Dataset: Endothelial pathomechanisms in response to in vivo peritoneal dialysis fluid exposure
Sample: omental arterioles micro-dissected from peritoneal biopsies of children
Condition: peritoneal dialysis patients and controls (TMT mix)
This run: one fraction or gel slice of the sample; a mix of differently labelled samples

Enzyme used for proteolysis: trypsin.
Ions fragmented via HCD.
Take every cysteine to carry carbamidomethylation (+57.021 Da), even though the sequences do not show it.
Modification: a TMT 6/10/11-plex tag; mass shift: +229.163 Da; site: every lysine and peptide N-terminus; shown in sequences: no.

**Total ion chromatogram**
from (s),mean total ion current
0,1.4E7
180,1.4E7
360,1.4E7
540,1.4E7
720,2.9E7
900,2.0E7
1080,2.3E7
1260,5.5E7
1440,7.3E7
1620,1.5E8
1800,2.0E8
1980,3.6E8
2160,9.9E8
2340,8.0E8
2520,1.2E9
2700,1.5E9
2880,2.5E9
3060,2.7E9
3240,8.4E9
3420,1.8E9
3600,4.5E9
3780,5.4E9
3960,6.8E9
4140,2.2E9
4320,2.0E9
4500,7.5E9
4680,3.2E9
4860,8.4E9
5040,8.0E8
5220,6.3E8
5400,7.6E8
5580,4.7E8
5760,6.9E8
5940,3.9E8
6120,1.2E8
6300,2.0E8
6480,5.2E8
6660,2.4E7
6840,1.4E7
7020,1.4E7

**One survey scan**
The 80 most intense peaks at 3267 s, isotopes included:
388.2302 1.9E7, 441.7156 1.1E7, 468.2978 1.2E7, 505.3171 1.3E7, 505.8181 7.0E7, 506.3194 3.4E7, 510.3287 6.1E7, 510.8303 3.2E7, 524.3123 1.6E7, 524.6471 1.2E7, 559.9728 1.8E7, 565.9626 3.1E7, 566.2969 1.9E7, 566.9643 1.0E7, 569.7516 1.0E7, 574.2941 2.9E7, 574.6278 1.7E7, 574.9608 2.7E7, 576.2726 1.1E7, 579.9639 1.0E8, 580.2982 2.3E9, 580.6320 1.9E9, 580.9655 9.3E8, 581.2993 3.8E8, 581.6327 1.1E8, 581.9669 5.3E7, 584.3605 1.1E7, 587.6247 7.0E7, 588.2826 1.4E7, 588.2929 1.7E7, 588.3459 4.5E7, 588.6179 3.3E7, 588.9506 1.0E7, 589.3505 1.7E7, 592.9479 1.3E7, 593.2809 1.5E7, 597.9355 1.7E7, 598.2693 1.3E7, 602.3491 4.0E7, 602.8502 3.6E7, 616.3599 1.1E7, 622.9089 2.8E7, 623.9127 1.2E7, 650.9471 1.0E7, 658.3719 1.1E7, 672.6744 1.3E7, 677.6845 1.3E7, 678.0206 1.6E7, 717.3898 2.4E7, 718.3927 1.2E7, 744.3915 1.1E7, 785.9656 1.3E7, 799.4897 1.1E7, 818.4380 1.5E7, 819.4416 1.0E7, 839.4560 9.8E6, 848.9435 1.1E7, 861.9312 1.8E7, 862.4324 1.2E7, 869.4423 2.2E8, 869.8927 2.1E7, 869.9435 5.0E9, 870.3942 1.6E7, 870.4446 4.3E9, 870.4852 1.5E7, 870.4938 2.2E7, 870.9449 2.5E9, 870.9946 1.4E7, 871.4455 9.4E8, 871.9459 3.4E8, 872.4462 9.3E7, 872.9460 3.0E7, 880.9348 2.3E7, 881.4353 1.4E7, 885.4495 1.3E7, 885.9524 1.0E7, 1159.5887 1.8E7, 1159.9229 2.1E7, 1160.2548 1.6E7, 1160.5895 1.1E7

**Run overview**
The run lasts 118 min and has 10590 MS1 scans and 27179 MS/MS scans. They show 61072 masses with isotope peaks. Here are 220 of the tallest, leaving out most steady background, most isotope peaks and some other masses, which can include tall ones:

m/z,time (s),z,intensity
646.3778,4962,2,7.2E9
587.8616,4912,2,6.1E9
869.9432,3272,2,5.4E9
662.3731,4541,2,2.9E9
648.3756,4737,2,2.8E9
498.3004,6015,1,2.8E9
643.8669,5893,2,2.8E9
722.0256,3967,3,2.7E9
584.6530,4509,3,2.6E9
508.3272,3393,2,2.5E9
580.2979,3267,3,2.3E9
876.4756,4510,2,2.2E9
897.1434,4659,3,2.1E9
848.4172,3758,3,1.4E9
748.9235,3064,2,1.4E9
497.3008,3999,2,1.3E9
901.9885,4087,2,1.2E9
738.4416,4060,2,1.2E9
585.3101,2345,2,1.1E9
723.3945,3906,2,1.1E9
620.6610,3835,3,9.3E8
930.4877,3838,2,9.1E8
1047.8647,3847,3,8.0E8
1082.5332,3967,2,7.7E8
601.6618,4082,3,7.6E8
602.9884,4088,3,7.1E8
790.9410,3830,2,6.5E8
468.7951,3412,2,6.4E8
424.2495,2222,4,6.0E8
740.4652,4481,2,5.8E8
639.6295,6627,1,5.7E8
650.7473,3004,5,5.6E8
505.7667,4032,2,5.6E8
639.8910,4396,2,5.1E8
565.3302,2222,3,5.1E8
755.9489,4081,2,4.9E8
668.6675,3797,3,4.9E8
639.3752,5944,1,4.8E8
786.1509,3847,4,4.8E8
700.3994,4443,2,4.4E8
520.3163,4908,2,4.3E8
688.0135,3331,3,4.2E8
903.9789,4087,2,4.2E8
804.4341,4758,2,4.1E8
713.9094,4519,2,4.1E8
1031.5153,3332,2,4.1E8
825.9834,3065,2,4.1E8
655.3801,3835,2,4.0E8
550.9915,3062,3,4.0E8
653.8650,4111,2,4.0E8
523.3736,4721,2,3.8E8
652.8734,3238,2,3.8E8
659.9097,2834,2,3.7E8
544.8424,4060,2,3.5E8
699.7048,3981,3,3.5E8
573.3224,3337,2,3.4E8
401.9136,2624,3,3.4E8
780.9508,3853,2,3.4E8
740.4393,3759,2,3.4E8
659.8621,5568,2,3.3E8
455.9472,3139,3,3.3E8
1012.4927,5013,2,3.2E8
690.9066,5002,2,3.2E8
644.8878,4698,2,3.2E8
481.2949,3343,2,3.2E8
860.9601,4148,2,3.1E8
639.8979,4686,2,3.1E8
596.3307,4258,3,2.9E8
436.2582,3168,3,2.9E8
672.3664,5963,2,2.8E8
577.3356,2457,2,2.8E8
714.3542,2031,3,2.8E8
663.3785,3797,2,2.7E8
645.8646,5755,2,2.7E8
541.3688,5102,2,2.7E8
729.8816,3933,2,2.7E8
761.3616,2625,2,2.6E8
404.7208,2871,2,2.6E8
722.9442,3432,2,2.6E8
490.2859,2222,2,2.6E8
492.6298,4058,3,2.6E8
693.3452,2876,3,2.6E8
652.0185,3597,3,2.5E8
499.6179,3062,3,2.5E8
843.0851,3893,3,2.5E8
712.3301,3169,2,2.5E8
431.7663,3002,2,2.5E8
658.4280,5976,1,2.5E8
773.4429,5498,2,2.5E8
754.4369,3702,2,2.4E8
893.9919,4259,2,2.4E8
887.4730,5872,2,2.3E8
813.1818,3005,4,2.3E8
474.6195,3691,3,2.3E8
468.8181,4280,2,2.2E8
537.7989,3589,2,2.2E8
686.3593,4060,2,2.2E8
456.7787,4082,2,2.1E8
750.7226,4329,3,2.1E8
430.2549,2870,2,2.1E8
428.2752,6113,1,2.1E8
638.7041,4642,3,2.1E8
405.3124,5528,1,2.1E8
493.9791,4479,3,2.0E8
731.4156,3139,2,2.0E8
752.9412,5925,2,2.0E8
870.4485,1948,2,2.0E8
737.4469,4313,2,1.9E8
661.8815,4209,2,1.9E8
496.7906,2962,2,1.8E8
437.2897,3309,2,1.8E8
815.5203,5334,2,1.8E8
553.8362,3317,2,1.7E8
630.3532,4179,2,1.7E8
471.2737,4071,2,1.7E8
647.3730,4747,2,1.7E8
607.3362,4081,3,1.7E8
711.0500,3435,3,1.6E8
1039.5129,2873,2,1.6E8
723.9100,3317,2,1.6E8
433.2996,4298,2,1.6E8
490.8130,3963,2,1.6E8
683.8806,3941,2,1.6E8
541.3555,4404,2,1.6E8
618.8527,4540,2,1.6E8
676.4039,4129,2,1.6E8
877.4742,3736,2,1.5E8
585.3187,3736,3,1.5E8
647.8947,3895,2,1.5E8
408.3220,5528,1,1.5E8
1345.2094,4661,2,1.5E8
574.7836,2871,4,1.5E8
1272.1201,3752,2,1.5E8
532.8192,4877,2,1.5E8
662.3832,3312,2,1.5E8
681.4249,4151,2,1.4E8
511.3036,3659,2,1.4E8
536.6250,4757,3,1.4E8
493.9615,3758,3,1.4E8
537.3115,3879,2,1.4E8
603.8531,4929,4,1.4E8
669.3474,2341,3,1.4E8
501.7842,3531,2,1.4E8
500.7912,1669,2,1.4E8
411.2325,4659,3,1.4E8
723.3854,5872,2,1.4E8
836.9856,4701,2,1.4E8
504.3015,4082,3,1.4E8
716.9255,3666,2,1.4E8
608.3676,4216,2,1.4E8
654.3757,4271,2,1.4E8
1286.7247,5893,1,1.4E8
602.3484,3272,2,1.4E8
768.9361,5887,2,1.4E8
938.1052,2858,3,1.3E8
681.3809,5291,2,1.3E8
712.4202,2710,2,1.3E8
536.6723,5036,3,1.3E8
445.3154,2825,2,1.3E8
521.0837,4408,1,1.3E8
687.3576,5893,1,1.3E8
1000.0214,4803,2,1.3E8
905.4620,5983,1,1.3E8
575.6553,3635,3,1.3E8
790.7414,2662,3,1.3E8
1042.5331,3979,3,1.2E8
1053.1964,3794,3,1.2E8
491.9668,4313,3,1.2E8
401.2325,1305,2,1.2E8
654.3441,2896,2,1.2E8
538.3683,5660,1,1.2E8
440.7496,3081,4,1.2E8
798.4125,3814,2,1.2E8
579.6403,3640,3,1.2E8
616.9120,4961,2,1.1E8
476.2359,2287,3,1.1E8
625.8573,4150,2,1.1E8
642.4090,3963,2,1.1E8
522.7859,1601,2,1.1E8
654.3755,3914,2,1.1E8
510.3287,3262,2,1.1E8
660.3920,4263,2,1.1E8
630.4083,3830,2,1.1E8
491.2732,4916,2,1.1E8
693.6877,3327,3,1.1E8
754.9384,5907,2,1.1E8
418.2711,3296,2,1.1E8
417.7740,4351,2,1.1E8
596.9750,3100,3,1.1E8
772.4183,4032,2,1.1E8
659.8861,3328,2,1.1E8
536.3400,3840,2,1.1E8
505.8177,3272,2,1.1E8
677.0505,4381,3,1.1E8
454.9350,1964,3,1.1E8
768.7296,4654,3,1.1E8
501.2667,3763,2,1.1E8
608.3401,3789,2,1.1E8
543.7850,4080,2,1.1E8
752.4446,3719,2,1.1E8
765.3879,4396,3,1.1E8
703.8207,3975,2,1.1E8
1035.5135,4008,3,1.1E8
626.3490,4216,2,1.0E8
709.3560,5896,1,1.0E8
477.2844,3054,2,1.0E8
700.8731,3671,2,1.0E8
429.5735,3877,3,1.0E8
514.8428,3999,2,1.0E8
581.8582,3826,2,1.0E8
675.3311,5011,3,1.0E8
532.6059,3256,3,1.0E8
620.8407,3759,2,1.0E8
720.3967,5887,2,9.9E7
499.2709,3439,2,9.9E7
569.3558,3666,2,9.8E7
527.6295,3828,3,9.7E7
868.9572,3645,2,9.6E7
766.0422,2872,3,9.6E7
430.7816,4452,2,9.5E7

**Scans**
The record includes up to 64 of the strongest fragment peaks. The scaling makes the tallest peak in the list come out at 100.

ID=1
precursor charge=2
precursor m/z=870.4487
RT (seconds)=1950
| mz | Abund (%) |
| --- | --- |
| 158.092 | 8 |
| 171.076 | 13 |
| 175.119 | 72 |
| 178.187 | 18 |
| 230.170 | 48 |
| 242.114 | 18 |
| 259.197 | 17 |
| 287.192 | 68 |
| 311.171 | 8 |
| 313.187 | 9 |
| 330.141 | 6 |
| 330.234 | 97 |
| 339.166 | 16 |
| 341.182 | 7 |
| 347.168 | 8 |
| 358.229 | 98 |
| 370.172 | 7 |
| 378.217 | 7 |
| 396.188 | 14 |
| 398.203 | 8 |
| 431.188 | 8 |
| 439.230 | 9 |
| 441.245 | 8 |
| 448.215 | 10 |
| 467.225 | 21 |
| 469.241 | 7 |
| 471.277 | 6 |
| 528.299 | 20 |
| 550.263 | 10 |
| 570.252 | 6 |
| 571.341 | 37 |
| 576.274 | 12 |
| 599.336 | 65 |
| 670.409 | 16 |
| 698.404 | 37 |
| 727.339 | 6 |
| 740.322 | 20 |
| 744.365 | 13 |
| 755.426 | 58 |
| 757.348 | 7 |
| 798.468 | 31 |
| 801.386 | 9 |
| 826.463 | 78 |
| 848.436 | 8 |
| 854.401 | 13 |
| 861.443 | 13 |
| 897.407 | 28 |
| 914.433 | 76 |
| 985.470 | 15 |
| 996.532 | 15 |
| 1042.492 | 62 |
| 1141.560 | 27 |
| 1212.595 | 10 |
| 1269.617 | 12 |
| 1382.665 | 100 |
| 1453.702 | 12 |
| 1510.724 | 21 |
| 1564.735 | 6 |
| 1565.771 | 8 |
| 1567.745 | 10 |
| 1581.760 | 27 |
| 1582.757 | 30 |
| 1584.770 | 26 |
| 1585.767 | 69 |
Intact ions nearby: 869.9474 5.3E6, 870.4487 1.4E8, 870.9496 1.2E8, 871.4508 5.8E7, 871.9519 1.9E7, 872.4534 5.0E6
Annotation: y_1-NH3 = 158.092, int(P(ox)G) = 171.076, y_1 = 175.119, tag ion = 230.170, int(AP(ox)G) = 242.114, a_1 = 259.197, b_1 = 287.192, y_3-NH3 = 330.141, a_2 = 330.234, int(AP(ox)GP) = 339.166, int(P(ox)GAV) = 341.182, y_3 = 347.168, b_2 = 358.229, int(P(ox)GPAG) = 396.188, int(P(ox)GAVG) = 398.203, y_4-NH3 = 431.188, y_4 = 448.215, int(P(ox)GPAGA) = 467.225, int(P(ox)GAVGA) = 469.241, b_3 = 471.277, b_4 = 528.299, a_5 = 571.341, y_6 = 576.274, b_5 = 599.336, a_6 = 670.409, b_6 = 698.404, y_8-NH3 = 727.339, y_8 = 744.365, b_7 = 755.426, a_8 = 798.468, y_9 = 801.386, b_8 = 826.463, prec-H2O 2+ = 861.443, y_10-NH3 = 897.407, y_10 = 914.433, y_11 = 985.470, b_10 = 996.532, y_12 = 1042.492, y_13 = 1141.560, y_14 = 1212.595, y_15 = 1269.617, y_16 = 1382.665, y_17 = 1453.702, b_17 = 1565.771
Peptide: GAP(ox)GAVGAP(ox)GPAGATGDR
Estimated probability: 0.90
From: Collagen alpha-2(I) chain (COL1A2, P08123)

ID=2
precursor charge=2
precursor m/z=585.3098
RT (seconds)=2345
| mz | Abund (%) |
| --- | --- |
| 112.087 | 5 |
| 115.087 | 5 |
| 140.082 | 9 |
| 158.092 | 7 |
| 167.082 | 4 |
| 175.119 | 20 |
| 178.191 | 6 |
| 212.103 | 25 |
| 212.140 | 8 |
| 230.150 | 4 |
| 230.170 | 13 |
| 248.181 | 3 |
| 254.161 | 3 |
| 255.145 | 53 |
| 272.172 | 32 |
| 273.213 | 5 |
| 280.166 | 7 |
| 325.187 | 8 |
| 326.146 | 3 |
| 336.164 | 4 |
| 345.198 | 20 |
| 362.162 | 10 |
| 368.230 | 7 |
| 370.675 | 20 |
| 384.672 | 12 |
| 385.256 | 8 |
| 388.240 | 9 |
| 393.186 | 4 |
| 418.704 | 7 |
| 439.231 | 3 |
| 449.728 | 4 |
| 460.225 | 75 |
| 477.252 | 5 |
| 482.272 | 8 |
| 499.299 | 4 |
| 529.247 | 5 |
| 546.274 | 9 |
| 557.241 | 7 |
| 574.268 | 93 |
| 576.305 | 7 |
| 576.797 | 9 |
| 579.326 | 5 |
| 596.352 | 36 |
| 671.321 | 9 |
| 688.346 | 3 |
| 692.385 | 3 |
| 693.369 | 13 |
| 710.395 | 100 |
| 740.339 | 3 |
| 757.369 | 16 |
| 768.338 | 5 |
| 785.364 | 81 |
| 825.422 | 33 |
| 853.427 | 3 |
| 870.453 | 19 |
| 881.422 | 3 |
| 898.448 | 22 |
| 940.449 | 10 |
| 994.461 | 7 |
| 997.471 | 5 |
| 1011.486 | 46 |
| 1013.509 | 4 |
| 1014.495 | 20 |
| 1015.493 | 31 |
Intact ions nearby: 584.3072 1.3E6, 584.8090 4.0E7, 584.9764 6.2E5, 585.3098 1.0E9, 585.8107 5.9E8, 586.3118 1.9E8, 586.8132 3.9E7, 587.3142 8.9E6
Annotation: imm. R-NH3 = 112.087, y_1-NH3 = 158.092, y_1 = 175.119, int(NP) = 212.103, tag ion = 230.170, y_2-H2O = 254.161, y_2-NH3 = 255.145, y_2 = 272.172, int(PNL) = 325.187, int(NPN) = 326.146, b_1 = 345.198, y_3-NH3 = 368.230, y_3 = 385.256, int(NPNL) = 439.231, b_2 = 460.225, y_4-NH3 = 482.272, y_4 = 499.299, a_3 = 546.274, b_3-NH3 = 557.241, b_3 = 574.268, prec-H2O 2+ = 576.305, prec-NH3 2+ = 576.797, y_5-NH3 = 579.326, y_5 = 596.352, b_4 = 671.321, y_6-NH3 = 693.369, y_6 = 710.395, a_5 = 757.369, b_5-NH3 = 768.338, b_5 = 785.364, y_7 = 825.422, a_6 = 870.453, b_6-NH3 = 881.422, b_6 = 898.448
Peptide: DDNPNLPR
Estimated probability: 0.99
From: Albumin (ALB, P02768)

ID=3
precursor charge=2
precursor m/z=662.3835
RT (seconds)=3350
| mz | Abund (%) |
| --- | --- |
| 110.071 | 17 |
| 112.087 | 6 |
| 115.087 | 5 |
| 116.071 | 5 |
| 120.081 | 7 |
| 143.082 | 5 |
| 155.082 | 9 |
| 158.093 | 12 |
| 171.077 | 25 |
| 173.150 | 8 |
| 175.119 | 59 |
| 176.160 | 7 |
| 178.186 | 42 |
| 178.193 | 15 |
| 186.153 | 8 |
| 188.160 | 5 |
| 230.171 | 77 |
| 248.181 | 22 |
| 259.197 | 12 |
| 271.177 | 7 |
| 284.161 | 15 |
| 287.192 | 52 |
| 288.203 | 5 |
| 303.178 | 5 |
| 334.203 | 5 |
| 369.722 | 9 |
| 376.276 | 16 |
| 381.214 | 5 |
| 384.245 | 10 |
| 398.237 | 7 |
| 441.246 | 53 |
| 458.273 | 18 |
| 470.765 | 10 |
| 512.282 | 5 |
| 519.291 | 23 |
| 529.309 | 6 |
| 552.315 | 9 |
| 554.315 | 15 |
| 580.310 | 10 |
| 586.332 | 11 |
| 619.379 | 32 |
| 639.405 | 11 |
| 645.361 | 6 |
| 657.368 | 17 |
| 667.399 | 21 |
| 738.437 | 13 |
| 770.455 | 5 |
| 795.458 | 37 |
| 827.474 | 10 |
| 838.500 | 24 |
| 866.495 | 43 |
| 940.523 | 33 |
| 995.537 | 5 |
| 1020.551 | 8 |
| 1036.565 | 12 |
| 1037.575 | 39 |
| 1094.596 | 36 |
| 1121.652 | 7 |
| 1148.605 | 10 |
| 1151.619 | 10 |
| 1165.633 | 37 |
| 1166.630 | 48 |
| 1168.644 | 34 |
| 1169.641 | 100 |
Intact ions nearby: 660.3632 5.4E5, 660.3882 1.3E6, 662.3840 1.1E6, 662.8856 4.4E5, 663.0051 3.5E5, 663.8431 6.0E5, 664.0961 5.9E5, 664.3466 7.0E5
Annotation: imm. R-NH3 = 112.087, int(P(ox)G-CO) = 143.082, y_1-NH3 = 158.093, int(P(ox)G) = 171.077, y_1 = 175.119, tag ion = 230.171, a_1 = 259.197, y_2-NH3 = 271.177, int(P(ox)GL) = 284.161, b_1 = 287.192, y_2 = 288.203, int(PP(ox)GL) = 381.214, b_2 = 384.245, y_4-NH3 = 441.246, y_4 = 458.273, y_10 2+ = 470.765, y_5-NH3 = 512.282, y_11 2+ = 519.291, y_5 = 529.309, b_4 = 554.315, y_6 = 586.332, a_5 = 639.405, y_7 = 657.368, b_5 = 667.399, b_6 = 738.437, y_8 = 770.455, b_7 = 795.458, y_9 = 827.474, a_8 = 838.500, b_8 = 866.495, y_10 = 940.523, y_11-NH3 = 1020.551, b_10 = 1036.565, y_11 = 1037.575
Peptide: GPP(ox)GLAGAP(ox)GLR
Estimated probability: 0.75
Alternative assignments: none of these 0.25
From: Collagen alpha-1(III) chain (COL3A1, P02461), if the peptide is right

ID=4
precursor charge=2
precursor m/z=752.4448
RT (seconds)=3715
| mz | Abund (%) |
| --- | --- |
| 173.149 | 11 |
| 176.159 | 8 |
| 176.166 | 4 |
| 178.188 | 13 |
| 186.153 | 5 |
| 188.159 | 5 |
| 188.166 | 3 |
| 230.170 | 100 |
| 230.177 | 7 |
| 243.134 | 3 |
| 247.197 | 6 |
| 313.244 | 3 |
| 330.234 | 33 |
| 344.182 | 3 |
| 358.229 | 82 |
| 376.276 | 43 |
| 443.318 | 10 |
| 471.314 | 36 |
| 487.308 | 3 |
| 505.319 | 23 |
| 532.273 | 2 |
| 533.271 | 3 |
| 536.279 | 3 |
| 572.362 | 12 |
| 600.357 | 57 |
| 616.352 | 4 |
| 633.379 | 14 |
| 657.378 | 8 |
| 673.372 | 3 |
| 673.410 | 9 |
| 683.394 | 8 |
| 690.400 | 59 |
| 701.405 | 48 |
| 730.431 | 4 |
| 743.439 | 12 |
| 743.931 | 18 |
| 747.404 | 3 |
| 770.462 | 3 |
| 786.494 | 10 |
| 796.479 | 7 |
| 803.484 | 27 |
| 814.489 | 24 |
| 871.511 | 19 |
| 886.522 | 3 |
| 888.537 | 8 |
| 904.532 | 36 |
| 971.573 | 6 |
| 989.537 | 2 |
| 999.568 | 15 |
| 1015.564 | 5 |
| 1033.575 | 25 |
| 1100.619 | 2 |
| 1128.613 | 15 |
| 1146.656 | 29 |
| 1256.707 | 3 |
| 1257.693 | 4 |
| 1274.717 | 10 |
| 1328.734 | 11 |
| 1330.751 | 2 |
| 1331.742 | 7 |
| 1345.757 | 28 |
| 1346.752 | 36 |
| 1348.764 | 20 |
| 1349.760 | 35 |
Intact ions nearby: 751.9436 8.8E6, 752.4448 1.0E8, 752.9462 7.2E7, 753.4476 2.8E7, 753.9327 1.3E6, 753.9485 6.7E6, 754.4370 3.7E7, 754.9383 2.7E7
Annotation: tag ion = 230.170, int(LE) = 243.134, a_1 = 330.234, int(LET) = 344.182, b_1 = 358.229, y_1 = 376.276, a_2 = 443.318, b_2 = 471.314, y_2-H2O = 487.308, y_2 = 505.319, a_3 = 572.362, b_3 = 600.357, y_3-NH3 = 616.352, y_3 = 633.379, y_4-NH3 = 673.372, a_4 = 673.410, b_4-H2O = 683.394, y_4 = 690.400, b_4 = 701.405, prec-H2O 2+ = 743.439, prec-NH3 2+ = 743.931, a_5 = 786.494, b_5-H2O = 796.479, y_5 = 803.484, b_5 = 814.489, b_6 = 871.511, y_6-H2O = 886.522, y_6 = 904.532, a_7 = 971.573, b_7 = 999.568, y_7-H2O = 1015.564, y_7 = 1033.575, a_8 = 1100.619, b_8 = 1128.613, y_8 = 1146.656
Peptide: QLETLGQEK
Estimated probability: 0.99
From: Keratin, type II cytoskeletal 8 (KRT8, P05787) (or a close relative)

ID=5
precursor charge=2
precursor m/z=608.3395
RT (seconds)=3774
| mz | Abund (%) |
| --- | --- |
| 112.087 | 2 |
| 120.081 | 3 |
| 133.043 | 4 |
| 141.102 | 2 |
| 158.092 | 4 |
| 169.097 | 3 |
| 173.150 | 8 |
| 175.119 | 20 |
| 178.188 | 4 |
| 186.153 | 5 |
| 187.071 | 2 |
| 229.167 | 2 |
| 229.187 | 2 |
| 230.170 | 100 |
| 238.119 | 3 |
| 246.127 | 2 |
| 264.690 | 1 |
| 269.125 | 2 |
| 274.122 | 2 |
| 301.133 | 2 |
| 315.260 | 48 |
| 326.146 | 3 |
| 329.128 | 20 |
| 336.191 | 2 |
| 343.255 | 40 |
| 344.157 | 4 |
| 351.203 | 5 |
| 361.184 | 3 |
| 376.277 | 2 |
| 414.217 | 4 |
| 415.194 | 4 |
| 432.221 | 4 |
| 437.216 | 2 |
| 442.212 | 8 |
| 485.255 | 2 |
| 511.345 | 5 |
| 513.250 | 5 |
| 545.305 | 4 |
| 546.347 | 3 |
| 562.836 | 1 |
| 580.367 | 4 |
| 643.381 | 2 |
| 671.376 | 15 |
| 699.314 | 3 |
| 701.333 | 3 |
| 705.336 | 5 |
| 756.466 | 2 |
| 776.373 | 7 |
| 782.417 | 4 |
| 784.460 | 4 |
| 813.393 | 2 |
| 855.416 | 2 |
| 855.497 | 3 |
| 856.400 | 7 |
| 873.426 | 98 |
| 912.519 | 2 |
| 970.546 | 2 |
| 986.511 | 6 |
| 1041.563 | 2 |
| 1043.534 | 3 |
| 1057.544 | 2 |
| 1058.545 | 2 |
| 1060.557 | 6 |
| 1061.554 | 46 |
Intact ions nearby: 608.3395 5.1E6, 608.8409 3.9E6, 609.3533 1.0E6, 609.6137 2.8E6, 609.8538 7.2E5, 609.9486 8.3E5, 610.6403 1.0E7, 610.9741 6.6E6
Annotation: imm. R-NH3 = 112.087, imm. C(cam) = 133.043, int(PA-CO) = 141.102, y_1-NH3 = 158.092, int(PA) = 169.097, y_1 = 175.119, int(GE) = 187.071, tag ion = 230.170, int(CI-CO) = 246.127, int(CI) = 274.122, a_1 = 315.260, int(PAC) = 329.128, b_1 = 343.255, y_3-NH3 = 344.157, y_3 = 361.184, y_4-NH3 = 415.194, y_4 = 432.221, y_8 2+ = 437.216, int(PACI) = 442.212, b_3 = 511.345, int(PACIA) = 513.250, y_5 = 545.305, a_4 = 643.381, b_4 = 671.376, y_6 = 705.336, a_5 = 756.466, y_7 = 776.373, b_5 = 784.460, y_8-H2O = 855.416, b_6 = 855.497, y_8-NH3 = 856.400, y_8 = 873.426, b_7 = 912.519, b_8 = 1041.563
Peptide: IPACIAGER
Estimated probability: 0.99
From: Neutrophil defensin 3 (DEFA3, P59666) (or a close relative)

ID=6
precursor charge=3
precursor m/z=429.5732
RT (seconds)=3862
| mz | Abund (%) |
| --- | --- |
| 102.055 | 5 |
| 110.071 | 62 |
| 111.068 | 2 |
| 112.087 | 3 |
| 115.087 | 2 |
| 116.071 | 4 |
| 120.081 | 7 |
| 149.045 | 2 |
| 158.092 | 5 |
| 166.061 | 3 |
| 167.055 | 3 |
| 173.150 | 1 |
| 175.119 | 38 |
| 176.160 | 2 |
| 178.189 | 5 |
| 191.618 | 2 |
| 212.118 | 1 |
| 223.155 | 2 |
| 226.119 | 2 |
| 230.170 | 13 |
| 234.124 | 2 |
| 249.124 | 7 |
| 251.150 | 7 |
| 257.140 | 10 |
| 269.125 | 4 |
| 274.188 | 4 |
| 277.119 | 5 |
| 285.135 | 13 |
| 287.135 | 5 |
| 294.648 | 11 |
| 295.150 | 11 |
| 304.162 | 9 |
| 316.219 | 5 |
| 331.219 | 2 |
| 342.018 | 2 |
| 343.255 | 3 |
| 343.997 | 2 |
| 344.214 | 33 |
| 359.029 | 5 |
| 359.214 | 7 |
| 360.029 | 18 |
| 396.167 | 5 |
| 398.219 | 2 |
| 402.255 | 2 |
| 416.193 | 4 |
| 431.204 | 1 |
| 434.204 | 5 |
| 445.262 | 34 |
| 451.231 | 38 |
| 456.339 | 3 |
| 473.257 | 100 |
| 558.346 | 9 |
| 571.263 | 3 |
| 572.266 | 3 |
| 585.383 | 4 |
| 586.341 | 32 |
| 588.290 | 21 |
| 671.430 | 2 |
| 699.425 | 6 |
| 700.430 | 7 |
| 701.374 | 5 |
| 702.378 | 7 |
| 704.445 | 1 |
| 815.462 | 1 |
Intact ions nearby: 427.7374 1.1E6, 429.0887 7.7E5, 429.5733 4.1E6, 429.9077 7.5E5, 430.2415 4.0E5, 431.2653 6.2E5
Annotation: imm. E = 102.055, imm. H = 110.071, imm. R-NH3 = 112.087, imm. F = 120.081, y_1-NH3 = 158.092, y_1 = 175.119, int(LH-CO) = 223.155, y_3 2+ = 226.119, tag ion = 230.170, int(FE-CO) = 249.124, int(LH) = 251.150, int(HF-CO) = 257.140, int(FE) = 277.119, int(HF) = 285.135, y_2-NH3 = 287.135, y_4 2+ = 294.648, y_2 = 304.162, a_1 = 316.219, b_1 = 344.214, int(LHF) = 398.219, y_3-NH3 = 434.204, a_2 = 445.262, y_3 = 451.231, b_2 = 473.257, a_3 = 558.346, y_4-NH3 = 571.263, b_3 = 586.341, y_4 = 588.290, a_4 = 671.430, b_4 = 699.425, y_5 = 701.374
Peptide: NELLHFER
Estimated probability: 0.99
From: Basement membrane-specific heparan sulfate proteoglycan core protein (HSPG2, P98160)

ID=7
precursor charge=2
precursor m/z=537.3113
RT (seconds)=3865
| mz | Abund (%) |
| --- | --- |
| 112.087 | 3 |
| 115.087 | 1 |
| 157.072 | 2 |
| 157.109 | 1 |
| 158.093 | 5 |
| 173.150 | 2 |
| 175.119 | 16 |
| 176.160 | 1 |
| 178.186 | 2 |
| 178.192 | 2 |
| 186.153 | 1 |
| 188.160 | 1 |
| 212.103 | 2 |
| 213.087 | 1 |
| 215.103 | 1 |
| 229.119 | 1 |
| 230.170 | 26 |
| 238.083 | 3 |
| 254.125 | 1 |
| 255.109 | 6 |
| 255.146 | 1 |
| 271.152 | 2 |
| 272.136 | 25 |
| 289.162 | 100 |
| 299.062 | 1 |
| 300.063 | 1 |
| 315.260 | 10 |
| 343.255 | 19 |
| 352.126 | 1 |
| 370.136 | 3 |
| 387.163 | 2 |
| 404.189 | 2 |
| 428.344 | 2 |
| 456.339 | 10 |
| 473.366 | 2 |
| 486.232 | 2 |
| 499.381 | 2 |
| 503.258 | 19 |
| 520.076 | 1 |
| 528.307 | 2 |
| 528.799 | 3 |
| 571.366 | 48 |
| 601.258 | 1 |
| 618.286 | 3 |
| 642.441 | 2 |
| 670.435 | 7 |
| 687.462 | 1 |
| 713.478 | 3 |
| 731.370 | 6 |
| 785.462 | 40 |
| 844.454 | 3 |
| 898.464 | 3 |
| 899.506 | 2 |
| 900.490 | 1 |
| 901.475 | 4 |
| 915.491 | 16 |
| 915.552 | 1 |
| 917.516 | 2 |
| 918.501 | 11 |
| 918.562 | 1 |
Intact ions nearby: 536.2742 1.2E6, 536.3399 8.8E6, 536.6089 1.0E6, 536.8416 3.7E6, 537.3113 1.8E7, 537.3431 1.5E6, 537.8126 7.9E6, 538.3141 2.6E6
Annotation: imm. R-NH3 = 112.087, y_1-H2O = 157.109, y_1-NH3 = 158.093, y_1 = 175.119, int(DV) = 215.103, int(LD) = 229.119, tag ion = 230.170, y_2-H2O = 271.152, y_2-NH3 = 272.136, y_2 = 289.162, a_1 = 315.260, b_1 = 343.255, y_3-NH3 = 387.163, y_3 = 404.189, a_2 = 428.344, b_2 = 456.339, y_4-NH3 = 486.232, y_4 = 503.258, prec-H2O 2+ = 528.307, prec-NH3 2+ = 528.799, b_3 = 571.366, y_5-NH3 = 601.258, y_5 = 618.286, a_4 = 642.441, b_4 = 670.435, y_6 = 731.370, b_5 = 785.462, b_6 = 899.506
Peptide: LLDVDNR
Estimated probability: 0.99
From: Cytochrome c oxidase subunit 2 (MT-CO2, P00403)

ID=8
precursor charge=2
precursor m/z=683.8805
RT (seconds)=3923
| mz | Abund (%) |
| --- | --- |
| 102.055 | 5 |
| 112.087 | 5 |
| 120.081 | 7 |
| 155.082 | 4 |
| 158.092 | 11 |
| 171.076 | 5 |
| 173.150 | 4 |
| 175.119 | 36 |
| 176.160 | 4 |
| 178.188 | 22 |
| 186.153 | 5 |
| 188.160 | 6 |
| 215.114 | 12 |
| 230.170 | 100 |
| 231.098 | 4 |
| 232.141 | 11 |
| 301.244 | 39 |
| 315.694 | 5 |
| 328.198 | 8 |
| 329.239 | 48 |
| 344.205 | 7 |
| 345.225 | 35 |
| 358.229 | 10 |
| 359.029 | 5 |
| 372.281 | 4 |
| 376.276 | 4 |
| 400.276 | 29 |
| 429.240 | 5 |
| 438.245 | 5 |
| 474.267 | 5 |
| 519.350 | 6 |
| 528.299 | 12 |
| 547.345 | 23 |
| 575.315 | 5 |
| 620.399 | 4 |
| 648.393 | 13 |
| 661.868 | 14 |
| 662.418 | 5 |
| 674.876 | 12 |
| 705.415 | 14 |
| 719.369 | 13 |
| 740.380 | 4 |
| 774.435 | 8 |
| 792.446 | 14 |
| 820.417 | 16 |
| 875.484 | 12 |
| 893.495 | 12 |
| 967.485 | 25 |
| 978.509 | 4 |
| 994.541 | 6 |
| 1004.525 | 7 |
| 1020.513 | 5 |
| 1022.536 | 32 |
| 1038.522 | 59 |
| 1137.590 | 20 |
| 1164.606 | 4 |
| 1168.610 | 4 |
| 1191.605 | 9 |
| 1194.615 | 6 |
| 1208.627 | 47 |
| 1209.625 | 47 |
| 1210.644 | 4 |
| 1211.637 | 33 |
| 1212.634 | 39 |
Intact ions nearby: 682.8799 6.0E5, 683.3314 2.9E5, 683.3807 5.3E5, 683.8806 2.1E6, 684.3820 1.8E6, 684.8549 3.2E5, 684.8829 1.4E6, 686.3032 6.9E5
Annotation: imm. E = 102.055, imm. R-NH3 = 112.087, imm. F = 120.081, y_1-NH3 = 158.092, y_1 = 175.119, y_2-NH3 = 215.114, tag ion = 230.170, int(TE) = 231.098, y_2 = 232.141, a_1 = 301.244, y_3-NH3 = 328.198, b_1 = 329.239, y_3 = 345.225, a_2 = 372.281, b_2 = 400.276, y_4 = 474.267, a_3 = 519.350, b_3 = 547.345, y_5 = 575.315, a_4 = 620.399, b_4 = 648.393, prec-H2O 2+ = 674.876, b_5 = 705.415, y_7 = 719.369, b_6-H2O = 774.435, b_6 = 792.446, y_8 = 820.417, b_7-H2O = 875.484, b_7 = 893.495, y_9 = 967.485, a_8 = 994.541, b_8-H2O = 1004.525, y_10-H2O = 1020.513, b_8 = 1022.536, y_10 = 1038.522
Peptide: VAFTGSTEIGR
Estimated probability: 0.99
From: Aldehyde dehydrogenase, mitochondrial (ALDH2, P05091)

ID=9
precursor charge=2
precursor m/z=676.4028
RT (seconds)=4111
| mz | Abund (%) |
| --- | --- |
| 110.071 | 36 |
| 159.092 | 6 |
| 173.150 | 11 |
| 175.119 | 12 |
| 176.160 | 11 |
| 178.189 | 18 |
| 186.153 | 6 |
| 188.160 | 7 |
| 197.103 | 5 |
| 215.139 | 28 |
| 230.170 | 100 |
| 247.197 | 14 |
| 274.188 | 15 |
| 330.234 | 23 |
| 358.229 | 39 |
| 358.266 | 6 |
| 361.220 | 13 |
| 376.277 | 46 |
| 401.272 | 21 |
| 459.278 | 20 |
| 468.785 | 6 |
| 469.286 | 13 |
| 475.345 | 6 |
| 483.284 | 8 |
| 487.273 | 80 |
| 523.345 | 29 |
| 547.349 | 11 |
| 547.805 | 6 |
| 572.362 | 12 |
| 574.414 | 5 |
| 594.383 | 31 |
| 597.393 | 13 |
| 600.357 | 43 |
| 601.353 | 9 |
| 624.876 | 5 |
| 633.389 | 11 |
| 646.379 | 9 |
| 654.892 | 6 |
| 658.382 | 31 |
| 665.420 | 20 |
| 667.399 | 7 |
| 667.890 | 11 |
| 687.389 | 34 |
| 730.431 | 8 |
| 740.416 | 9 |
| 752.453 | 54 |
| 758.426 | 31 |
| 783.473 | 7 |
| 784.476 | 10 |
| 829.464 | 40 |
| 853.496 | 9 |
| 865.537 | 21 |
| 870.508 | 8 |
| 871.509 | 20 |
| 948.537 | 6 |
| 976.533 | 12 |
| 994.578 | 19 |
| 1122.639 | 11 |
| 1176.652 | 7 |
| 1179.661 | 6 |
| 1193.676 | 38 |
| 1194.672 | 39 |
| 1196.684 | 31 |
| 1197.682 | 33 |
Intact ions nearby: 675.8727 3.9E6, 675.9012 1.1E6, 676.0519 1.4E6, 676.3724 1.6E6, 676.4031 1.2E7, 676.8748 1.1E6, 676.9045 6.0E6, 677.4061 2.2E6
Annotation: tag ion = 230.170, a_1 = 330.234, b_1 = 358.229, y_1-H2O = 358.266, y_1 = 376.277, a_2 = 459.278, b_2 = 487.273, y_2 = 523.345, a_3 = 572.362, y_3 = 594.383, b_3 = 600.357, y_4 = 665.420, prec-H2O 2+ = 667.399, prec-NH3 2+ = 667.890, b_4 = 687.389, a_5 = 730.431, b_5-H2O = 740.416, y_5 = 752.453, b_5 = 758.426, b_6 = 829.464, y_6 = 865.537, a_7 = 948.537, b_7 = 976.533, y_7 = 994.578
Peptide: QEISAAFK
Estimated probability: 0.99
From: Annexin A5 (ANXA5, P08758)

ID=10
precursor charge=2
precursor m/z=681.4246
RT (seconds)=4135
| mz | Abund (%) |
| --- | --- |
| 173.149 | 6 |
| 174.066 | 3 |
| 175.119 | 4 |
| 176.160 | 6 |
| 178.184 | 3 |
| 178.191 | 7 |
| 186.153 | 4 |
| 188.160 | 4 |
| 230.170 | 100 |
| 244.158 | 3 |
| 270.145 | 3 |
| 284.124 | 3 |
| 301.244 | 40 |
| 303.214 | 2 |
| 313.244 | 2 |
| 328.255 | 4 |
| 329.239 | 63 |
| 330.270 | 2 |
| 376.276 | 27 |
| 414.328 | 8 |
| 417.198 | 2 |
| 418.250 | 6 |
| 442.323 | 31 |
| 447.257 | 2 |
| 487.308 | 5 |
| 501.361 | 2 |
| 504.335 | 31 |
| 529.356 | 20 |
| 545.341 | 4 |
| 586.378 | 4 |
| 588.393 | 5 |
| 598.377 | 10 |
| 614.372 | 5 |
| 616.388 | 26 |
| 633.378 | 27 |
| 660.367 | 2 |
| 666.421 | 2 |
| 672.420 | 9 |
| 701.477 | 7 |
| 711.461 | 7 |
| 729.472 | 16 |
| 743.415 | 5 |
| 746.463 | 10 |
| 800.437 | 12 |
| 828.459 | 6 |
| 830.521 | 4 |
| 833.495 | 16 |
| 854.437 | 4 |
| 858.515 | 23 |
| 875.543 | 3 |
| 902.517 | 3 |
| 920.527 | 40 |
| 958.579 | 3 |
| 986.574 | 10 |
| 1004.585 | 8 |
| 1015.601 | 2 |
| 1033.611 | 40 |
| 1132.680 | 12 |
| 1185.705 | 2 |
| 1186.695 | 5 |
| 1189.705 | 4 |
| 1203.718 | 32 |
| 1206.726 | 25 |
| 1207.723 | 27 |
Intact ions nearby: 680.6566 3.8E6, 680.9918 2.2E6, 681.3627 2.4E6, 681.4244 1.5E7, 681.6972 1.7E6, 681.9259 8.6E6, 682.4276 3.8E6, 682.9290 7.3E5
Annotation: tag ion = 230.170, a_1 = 301.244, b_1 = 329.239, y_1 = 376.276, a_2 = 414.328, int(SSIE) = 417.198, b_2 = 442.323, y_2-NH3 = 487.308, a_3 = 501.361, y_2 = 504.335, b_3 = 529.356, a_4 = 588.393, b_4-H2O = 598.377, b_4 = 616.388, y_3 = 633.378, prec-H2O 2+ = 672.420, a_5 = 701.477, b_5-H2O = 711.461, b_5 = 729.472, y_4 = 746.463, a_6 = 830.521, y_5 = 833.495, b_6 = 858.515, y_6-H2O = 902.517, y_6 = 920.527, a_7 = 958.579, b_7 = 986.574, y_7-H2O = 1015.601, y_7 = 1033.611
Peptide: VISSIEQK
Estimated probability: 0.95
From: 14-3-3 protein gamma (YWHAG, P61981) (or a close relative)

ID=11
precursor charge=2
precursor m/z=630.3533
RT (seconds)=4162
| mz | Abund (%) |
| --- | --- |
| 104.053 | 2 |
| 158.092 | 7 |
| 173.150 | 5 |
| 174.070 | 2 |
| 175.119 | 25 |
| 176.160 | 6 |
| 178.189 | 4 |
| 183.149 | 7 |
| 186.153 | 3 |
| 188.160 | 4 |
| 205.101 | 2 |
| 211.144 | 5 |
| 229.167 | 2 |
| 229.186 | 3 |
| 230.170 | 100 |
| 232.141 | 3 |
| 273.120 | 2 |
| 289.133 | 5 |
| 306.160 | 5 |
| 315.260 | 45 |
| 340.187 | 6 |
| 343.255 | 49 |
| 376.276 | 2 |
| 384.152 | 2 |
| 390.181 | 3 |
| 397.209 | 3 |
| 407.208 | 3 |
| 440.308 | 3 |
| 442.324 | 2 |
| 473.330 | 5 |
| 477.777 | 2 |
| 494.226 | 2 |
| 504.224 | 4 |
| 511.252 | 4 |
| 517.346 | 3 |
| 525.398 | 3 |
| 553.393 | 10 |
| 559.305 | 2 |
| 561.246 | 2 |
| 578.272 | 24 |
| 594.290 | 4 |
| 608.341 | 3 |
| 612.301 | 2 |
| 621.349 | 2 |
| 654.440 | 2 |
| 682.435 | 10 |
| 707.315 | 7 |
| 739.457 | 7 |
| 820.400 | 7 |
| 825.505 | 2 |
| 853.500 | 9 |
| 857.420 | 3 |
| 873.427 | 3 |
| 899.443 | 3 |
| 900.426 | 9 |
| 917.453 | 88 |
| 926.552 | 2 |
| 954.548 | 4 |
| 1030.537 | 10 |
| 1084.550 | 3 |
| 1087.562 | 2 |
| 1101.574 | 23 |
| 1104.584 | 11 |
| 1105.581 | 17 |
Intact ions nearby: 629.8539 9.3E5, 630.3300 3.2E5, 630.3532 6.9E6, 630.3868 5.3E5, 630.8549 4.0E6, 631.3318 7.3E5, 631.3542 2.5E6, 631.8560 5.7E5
Annotation: imm. M = 104.053, y_1-NH3 = 158.092, y_1 = 175.119, int(PL-CO) = 183.149, int(PL) = 211.144, tag ion = 230.170, int(GNT) = 273.120, y_2-NH3 = 289.133, y_2 = 306.160, a_1 = 315.260, int(PLE) = 340.187, b_1 = 343.255, y_3-NH3 = 390.181, int(PLEG) = 397.209, y_3 = 407.208, b_2 = 440.308, y_4-NH3 = 504.224, int(PLEGN) = 511.252, a_3 = 525.398, b_3 = 553.393, y_5-NH3 = 561.246, y_5 = 578.272, int(PLEGNT) = 612.301, prec-H2O 2+ = 621.349, a_4 = 654.440, b_4 = 682.435, y_6 = 707.315, b_5 = 739.457, y_7 = 820.400, a_6 = 825.505, b_6 = 853.500, y_8-H2O = 899.443, y_8-NH3 = 900.426, y_8 = 917.453, a_7 = 926.552, b_7 = 954.548
Peptide: LPLEGNTMR
Estimated probability: 0.99
From: Nidogen-1 (NID1, P14543)

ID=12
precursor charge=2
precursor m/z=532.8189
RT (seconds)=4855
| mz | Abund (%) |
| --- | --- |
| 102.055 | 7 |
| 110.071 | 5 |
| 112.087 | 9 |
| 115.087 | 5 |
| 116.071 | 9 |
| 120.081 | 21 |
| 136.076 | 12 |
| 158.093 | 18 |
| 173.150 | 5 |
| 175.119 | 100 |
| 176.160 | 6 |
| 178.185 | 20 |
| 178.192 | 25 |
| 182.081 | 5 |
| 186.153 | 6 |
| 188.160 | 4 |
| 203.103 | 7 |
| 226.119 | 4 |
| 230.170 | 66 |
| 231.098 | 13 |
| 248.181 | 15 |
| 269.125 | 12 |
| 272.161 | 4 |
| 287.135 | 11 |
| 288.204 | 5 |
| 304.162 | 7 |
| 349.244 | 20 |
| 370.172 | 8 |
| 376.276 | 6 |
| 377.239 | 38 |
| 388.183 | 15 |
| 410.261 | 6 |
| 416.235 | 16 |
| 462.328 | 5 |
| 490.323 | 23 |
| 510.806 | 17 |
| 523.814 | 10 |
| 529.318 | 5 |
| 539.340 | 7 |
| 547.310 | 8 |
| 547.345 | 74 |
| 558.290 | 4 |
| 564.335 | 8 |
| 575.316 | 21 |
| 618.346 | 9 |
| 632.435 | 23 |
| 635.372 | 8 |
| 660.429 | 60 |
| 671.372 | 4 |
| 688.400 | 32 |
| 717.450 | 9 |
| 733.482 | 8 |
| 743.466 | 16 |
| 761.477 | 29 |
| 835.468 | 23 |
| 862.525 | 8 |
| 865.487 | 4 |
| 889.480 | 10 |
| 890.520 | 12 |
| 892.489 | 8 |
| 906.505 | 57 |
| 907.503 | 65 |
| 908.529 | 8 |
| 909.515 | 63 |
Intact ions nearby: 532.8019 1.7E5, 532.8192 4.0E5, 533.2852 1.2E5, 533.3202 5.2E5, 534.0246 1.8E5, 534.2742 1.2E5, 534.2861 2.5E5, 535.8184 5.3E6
Annotation: imm. E = 102.055, imm. R-NH3 = 112.087, imm. F = 120.081, y_1-NH3 = 158.093, y_1 = 175.119, int(TE-CO) = 203.103, tag ion = 230.170, int(TE) = 231.098, int(GLT) = 272.161, y_2-NH3 = 287.135, y_2 = 304.162, a_1 = 349.244, b_1 = 377.239, y_3-NH3 = 388.183, a_2 = 462.328, b_2 = 490.323, prec-H2O 2+ = 523.814, b_3 = 547.345, y_5-NH3 = 558.290, y_5 = 575.316, a_4 = 632.435, b_4 = 660.429, y_6-NH3 = 671.372, y_6 = 688.400, a_5 = 733.482, b_5-H2O = 743.466, b_5 = 761.477, a_6 = 862.525, b_6 = 890.520
Peptide: FLGLTER
Estimated probability: 0.99
From: Epoxide hydrolase 1 (EPHX1, P07099)

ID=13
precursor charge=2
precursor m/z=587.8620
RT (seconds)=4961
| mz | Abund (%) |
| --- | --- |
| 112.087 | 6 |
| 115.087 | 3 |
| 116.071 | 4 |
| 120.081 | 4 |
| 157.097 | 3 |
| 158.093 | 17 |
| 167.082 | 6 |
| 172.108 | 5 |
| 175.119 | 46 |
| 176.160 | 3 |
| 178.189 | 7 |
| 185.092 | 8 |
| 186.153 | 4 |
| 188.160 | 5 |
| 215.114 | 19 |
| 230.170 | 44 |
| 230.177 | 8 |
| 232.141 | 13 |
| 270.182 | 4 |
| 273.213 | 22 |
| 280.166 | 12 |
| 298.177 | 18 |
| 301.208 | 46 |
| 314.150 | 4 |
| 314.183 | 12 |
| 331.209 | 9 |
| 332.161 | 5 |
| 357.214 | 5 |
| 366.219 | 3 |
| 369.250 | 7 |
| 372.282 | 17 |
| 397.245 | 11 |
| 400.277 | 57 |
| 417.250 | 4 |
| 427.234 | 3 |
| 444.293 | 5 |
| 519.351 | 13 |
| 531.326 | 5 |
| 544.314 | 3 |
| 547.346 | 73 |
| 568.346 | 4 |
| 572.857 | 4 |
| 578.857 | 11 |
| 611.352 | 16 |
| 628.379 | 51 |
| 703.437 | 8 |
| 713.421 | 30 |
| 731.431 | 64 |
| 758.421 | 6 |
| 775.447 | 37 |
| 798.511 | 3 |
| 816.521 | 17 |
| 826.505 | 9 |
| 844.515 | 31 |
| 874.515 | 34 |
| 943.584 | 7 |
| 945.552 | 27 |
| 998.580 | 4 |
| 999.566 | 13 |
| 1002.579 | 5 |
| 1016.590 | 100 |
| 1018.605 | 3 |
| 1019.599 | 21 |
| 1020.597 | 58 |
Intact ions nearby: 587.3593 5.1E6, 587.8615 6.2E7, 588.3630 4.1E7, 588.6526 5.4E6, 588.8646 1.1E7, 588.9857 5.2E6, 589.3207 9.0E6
Annotation: imm. R-NH3 = 112.087, y_1-NH3 = 158.093, y_1 = 175.119, tag ion = 230.170, int(LGV) = 270.182, y_3-NH3 = 314.183, y_3 = 331.209, y_4 = 444.293, prec-H2O 2+ = 578.857, a_5 = 703.437, b_5-H2O = 713.421, b_5 = 731.431, a_6 = 816.521, b_6-H2O = 826.505, b_6 = 844.515
Peptide: LMGSILGVR
Estimated probability: 0.45
Alternative assignments: LMGSILVGR 0.30; none of these 0.25
From: Thyroid receptor-interacting protein 11 (TRIP11, Q15643), if the peptide is right

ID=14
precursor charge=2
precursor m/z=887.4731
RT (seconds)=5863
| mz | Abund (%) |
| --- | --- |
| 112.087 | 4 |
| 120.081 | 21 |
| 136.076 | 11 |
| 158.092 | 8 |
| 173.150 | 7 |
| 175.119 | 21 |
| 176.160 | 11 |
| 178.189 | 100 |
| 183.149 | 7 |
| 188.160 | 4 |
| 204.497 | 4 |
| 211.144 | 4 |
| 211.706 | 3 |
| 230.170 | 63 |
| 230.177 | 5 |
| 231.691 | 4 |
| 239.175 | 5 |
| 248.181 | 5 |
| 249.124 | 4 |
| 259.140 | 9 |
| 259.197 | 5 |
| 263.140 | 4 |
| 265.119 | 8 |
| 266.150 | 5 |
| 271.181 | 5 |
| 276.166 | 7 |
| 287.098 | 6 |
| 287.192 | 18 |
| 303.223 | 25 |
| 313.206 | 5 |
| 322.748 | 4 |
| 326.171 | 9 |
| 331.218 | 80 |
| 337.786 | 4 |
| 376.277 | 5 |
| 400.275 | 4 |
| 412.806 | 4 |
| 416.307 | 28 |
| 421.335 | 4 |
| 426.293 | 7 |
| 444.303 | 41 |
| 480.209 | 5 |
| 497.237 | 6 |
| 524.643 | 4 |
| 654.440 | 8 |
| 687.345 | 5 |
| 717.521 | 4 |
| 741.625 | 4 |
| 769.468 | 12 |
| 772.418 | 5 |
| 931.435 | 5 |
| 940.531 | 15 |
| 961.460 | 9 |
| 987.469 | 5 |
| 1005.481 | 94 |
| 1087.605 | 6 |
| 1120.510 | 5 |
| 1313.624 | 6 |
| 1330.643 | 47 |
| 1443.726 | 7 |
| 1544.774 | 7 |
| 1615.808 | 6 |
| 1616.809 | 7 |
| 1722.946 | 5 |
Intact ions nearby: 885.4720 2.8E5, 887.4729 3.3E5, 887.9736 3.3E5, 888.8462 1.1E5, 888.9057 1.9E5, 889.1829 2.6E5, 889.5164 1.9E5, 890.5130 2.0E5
Annotation: imm. R-NH3 = 112.087, imm. F = 120.081, imm. Y = 136.076, y_1-NH3 = 158.092, y_1 = 175.119, int(IP-CO) = 183.149, int(IP) = 211.144, tag ion = 230.170, int(FT) = 249.124, y_2-NH3 = 259.140, int(TY) = 265.119, y_2 = 276.166, int(DGN) = 287.098, a_1 = 303.223, int(PID) = 326.171, b_1 = 331.218, a_2 = 416.307, b_2-H2O = 426.293, b_2 = 444.303, int(PIDGN) = 497.237, b_4 = 654.440, y_5 = 687.345, b_5 = 769.468, y_7-NH3 = 931.435, b_7 = 940.531, y_8-H2O = 987.469, y_8 = 1005.481, b_8 = 1087.605, y_9 = 1120.510, y_11-NH3 = 1313.624, y_11 = 1330.643, y_12 = 1443.726
Peptide: TIPIDGNFFTYTR
Estimated probability: 0.99
From: Aldehyde dehydrogenase 1A1 (ALDH1A1, P00352)

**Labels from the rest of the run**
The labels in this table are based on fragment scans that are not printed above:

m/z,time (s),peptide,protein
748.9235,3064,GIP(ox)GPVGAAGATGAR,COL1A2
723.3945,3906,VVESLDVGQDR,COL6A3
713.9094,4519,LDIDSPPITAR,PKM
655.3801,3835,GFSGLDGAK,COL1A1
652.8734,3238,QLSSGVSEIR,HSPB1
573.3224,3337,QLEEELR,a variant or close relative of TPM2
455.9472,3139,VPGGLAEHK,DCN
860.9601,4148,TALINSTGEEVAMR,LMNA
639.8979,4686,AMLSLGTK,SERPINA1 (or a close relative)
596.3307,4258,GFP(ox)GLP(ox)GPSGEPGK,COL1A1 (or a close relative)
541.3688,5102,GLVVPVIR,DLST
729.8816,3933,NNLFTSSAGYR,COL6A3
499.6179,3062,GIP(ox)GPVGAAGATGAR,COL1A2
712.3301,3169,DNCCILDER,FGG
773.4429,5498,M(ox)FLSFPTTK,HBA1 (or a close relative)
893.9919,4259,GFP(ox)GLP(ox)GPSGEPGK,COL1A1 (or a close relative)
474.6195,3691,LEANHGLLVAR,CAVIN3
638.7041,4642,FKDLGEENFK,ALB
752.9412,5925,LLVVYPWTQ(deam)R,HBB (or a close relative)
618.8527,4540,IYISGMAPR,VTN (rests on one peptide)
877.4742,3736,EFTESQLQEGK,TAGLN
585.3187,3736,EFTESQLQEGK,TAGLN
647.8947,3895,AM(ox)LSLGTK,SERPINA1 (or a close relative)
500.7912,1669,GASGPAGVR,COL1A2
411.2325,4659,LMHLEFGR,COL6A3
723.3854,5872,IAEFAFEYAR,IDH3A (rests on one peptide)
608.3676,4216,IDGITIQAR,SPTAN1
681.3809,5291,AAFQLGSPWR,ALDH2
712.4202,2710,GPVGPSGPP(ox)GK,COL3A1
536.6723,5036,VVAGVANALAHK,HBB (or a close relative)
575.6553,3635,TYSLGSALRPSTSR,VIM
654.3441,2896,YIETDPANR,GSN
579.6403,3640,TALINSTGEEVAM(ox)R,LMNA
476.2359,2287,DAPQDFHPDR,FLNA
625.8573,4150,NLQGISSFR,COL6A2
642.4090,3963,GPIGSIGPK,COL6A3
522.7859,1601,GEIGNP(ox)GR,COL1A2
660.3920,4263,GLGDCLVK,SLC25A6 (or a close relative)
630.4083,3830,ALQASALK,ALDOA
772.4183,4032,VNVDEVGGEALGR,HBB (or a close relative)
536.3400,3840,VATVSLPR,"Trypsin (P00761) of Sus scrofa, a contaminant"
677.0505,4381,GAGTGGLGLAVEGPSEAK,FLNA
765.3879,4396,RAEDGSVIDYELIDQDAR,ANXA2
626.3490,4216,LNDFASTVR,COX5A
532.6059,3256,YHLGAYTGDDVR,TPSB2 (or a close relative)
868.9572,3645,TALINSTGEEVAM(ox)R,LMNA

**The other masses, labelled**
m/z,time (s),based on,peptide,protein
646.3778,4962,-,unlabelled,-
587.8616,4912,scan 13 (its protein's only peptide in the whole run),LMGSILGVR (only a guess),"TRIP11, if the peptide is right (rests on one peptide)"
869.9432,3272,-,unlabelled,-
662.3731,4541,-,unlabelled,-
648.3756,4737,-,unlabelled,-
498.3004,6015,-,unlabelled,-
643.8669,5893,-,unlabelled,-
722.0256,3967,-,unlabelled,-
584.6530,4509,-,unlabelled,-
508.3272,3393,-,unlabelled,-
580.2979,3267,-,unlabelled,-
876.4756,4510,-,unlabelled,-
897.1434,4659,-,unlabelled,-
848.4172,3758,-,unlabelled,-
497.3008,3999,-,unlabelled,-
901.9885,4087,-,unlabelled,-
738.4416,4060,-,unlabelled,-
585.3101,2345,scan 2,DDNPNLPR,ALB
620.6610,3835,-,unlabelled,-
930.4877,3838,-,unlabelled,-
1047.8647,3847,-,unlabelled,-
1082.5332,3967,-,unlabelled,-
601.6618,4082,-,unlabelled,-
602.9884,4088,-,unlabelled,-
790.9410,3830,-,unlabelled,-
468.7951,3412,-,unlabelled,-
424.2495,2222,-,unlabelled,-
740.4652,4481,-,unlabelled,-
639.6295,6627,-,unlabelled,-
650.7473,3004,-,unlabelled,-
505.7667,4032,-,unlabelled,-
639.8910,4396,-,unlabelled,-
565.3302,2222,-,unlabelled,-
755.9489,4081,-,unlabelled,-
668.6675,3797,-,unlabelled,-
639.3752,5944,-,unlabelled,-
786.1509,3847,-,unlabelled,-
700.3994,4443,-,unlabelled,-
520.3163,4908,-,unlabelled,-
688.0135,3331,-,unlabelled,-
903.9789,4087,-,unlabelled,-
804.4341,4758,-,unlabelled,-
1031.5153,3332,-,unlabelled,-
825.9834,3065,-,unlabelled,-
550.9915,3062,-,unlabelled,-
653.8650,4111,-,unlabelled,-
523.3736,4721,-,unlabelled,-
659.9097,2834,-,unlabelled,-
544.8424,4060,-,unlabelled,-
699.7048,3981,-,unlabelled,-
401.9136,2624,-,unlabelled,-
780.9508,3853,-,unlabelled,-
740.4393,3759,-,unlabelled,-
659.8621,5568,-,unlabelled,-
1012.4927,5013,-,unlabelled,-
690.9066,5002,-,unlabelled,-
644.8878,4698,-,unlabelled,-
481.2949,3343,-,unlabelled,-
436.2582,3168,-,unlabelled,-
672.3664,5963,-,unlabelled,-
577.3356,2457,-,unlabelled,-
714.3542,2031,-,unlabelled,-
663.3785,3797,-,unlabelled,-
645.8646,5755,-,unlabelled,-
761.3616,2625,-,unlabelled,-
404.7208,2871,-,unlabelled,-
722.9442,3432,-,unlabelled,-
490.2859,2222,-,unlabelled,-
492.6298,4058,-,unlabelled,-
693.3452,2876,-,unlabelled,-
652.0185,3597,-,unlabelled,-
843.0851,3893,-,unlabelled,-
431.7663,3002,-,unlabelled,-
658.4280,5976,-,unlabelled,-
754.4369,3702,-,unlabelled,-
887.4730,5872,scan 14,TIPIDGNFFTYTR,ALDH1A1
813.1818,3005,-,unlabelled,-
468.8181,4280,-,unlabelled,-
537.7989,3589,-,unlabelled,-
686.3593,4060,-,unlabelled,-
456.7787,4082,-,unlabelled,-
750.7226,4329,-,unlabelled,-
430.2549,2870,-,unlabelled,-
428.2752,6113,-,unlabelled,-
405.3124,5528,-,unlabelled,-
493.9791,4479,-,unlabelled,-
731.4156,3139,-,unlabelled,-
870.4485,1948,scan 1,GAP(ox)GAVGAP(ox)GPAGATGDR,COL1A2
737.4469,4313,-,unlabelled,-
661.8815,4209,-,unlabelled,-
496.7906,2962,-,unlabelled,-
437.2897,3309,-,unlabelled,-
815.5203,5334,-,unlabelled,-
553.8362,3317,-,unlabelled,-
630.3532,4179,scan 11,LPLEGNTMR,NID1
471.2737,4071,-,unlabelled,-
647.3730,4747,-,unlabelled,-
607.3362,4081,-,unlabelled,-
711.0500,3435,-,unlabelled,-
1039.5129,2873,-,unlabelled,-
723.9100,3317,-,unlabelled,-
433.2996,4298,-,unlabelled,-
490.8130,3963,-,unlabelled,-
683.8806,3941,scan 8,VAFTGSTEIGR,ALDH2
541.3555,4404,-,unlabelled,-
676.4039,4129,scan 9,QEISAAFK,ANXA5
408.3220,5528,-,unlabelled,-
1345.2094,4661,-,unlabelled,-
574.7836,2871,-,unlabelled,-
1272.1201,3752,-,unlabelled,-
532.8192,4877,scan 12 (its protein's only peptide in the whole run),FLGLTER,EPHX1 (rests on one peptide)
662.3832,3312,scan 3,GPP(ox)GLAGAP(ox)GLR (uncertain),"COL3A1, if the peptide is right"
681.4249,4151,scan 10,VISSIEQK,YWHAG (or a close relative)
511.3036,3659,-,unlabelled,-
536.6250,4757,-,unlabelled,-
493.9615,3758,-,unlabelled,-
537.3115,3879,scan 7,LLDVDNR,MT-CO2
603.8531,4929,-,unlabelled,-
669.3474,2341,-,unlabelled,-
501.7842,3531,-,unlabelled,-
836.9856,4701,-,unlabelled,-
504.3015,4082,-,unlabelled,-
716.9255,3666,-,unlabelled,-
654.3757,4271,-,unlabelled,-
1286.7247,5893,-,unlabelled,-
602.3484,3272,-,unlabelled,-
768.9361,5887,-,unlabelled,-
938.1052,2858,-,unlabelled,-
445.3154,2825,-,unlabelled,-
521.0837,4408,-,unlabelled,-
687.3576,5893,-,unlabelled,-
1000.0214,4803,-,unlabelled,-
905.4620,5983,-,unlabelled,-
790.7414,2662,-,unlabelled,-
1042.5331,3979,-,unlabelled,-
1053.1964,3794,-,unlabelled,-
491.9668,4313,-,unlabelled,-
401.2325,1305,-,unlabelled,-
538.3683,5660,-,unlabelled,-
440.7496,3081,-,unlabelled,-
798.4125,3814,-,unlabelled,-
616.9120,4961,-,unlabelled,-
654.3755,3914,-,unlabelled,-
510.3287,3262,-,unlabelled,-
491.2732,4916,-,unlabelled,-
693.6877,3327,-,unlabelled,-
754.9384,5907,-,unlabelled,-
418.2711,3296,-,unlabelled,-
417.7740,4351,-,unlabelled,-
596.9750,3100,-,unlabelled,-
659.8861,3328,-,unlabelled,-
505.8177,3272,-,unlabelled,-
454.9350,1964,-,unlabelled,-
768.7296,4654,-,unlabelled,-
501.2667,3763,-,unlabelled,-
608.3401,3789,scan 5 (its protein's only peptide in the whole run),IPACIAGER,DEFA3 (or a close relative) (rests on one peptide)
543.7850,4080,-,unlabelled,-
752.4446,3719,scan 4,QLETLGQEK,KRT8 (or a close relative)
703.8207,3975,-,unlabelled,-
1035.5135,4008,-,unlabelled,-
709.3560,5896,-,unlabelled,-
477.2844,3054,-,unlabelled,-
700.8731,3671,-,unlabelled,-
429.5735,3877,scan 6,NELLHFER,HSPG2
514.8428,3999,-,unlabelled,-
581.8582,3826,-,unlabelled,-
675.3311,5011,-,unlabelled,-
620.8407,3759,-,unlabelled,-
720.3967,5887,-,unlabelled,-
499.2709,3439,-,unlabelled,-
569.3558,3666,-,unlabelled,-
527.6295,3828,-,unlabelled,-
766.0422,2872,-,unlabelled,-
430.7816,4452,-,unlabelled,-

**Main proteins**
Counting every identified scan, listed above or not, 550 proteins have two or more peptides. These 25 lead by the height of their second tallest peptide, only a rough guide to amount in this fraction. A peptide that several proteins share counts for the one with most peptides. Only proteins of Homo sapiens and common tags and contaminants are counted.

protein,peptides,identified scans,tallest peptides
"Actin, cytoplasmic 1 (ACTB, P60709)",13,31,1.1E9 3.1E8 6.2E7
"Collagen alpha-1(I) chain (COL1A1, P02452)",13,29,4.0E8 2.9E8 5.9E7
"Collagen alpha-3(VI) chain (COL6A3, P12111)",19,30,1.1E9 2.7E8 1.4E8
"Albumin (ALB, P02768)",29,60,1.1E9 2.1E8 7.9E7
"Collagen alpha-2(I) chain (COL1A2, P08123)",15,47,1.4E9 2.0E8 1.4E8
"Hemoglobin subunit beta (HBB, P68871)",9,43,2.0E8 1.3E8 1.1E8
"Collagen alpha-1(III) chain (COL3A1, P02461)",15,28,1.5E8 1.3E8 4.2E7
"Aldehyde dehydrogenase, mitochondrial (ALDH2, P05091)",6,13,1.6E8 1.3E8 6.5E6
"Filamin-A (FLNA, P21333)",26,47,1.1E8 1.1E8 4.6E7
"Collagen alpha-2(VI) chain (COL6A2, P12110)",5,10,1.1E8 9.0E7 3.8E7
"Prelamin-A/C (LMNA, P02545)",5,15,3.1E8 8.8E7 9.9E6
"Basement membrane-specific heparan sulfate proteoglycan core protein (HSPG2, P98160)",18,25,1.0E8 8.0E7 1.8E7
"Hemoglobin subunit alpha (HBA1, P69905)",8,14,2.5E8 7.4E7 4.6E7
"Fibrinogen alpha chain (FGA, P02671)",4,6,6.3E7 6.3E7 3.5E6
"Spectrin alpha chain, non-erythrocytic 1 (SPTAN1, Q13813)",13,17,1.4E8 5.8E7 2.9E7
"Collagen alpha-1(VI) chain (COL6A1, P12109)",10,17,5.9E7 5.6E7 1.2E7
"Chymase (CMA1, P23946)",2,5,6.2E7 5.6E7
"Dihydrolipoyllysine-residue succinyltransferase component of 2-oxoglutarate dehydrogenase complex, mitochondrial (DLST, P36957)",3,6,2.7E8 5.5E7 6.0E5
"Alpha-2-macroglobulin (A2M, P01023)",13,21,7.3E7 4.9E7 4.9E7
"Vinculin (VCL, P18206)",10,10,6.0E7 4.8E7 1.7E7
"Haptoglobin (HP, P00738)",4,9,6.2E7 4.8E7 2.4E7
"Glycerol-3-phosphate dehydrogenase [NAD(+)], cytoplasmic (GPD1, P21695)",7,8,5.0E7 4.5E7 2.7E7
"Keratin, type II cytoskeletal 8 (KRT8, P05787)",6,19,1.1E8 4.0E7 8.4E6
"C-1-tetrahydrofolate synthase, cytoplasmic (MTHFD1, P11586)",3,4,6.2E7 4.0E7 2.0E6
"Alpha-1-antitrypsin (SERPINA1, P01009)",6,12,3.1E8 3.9E7 5.1E6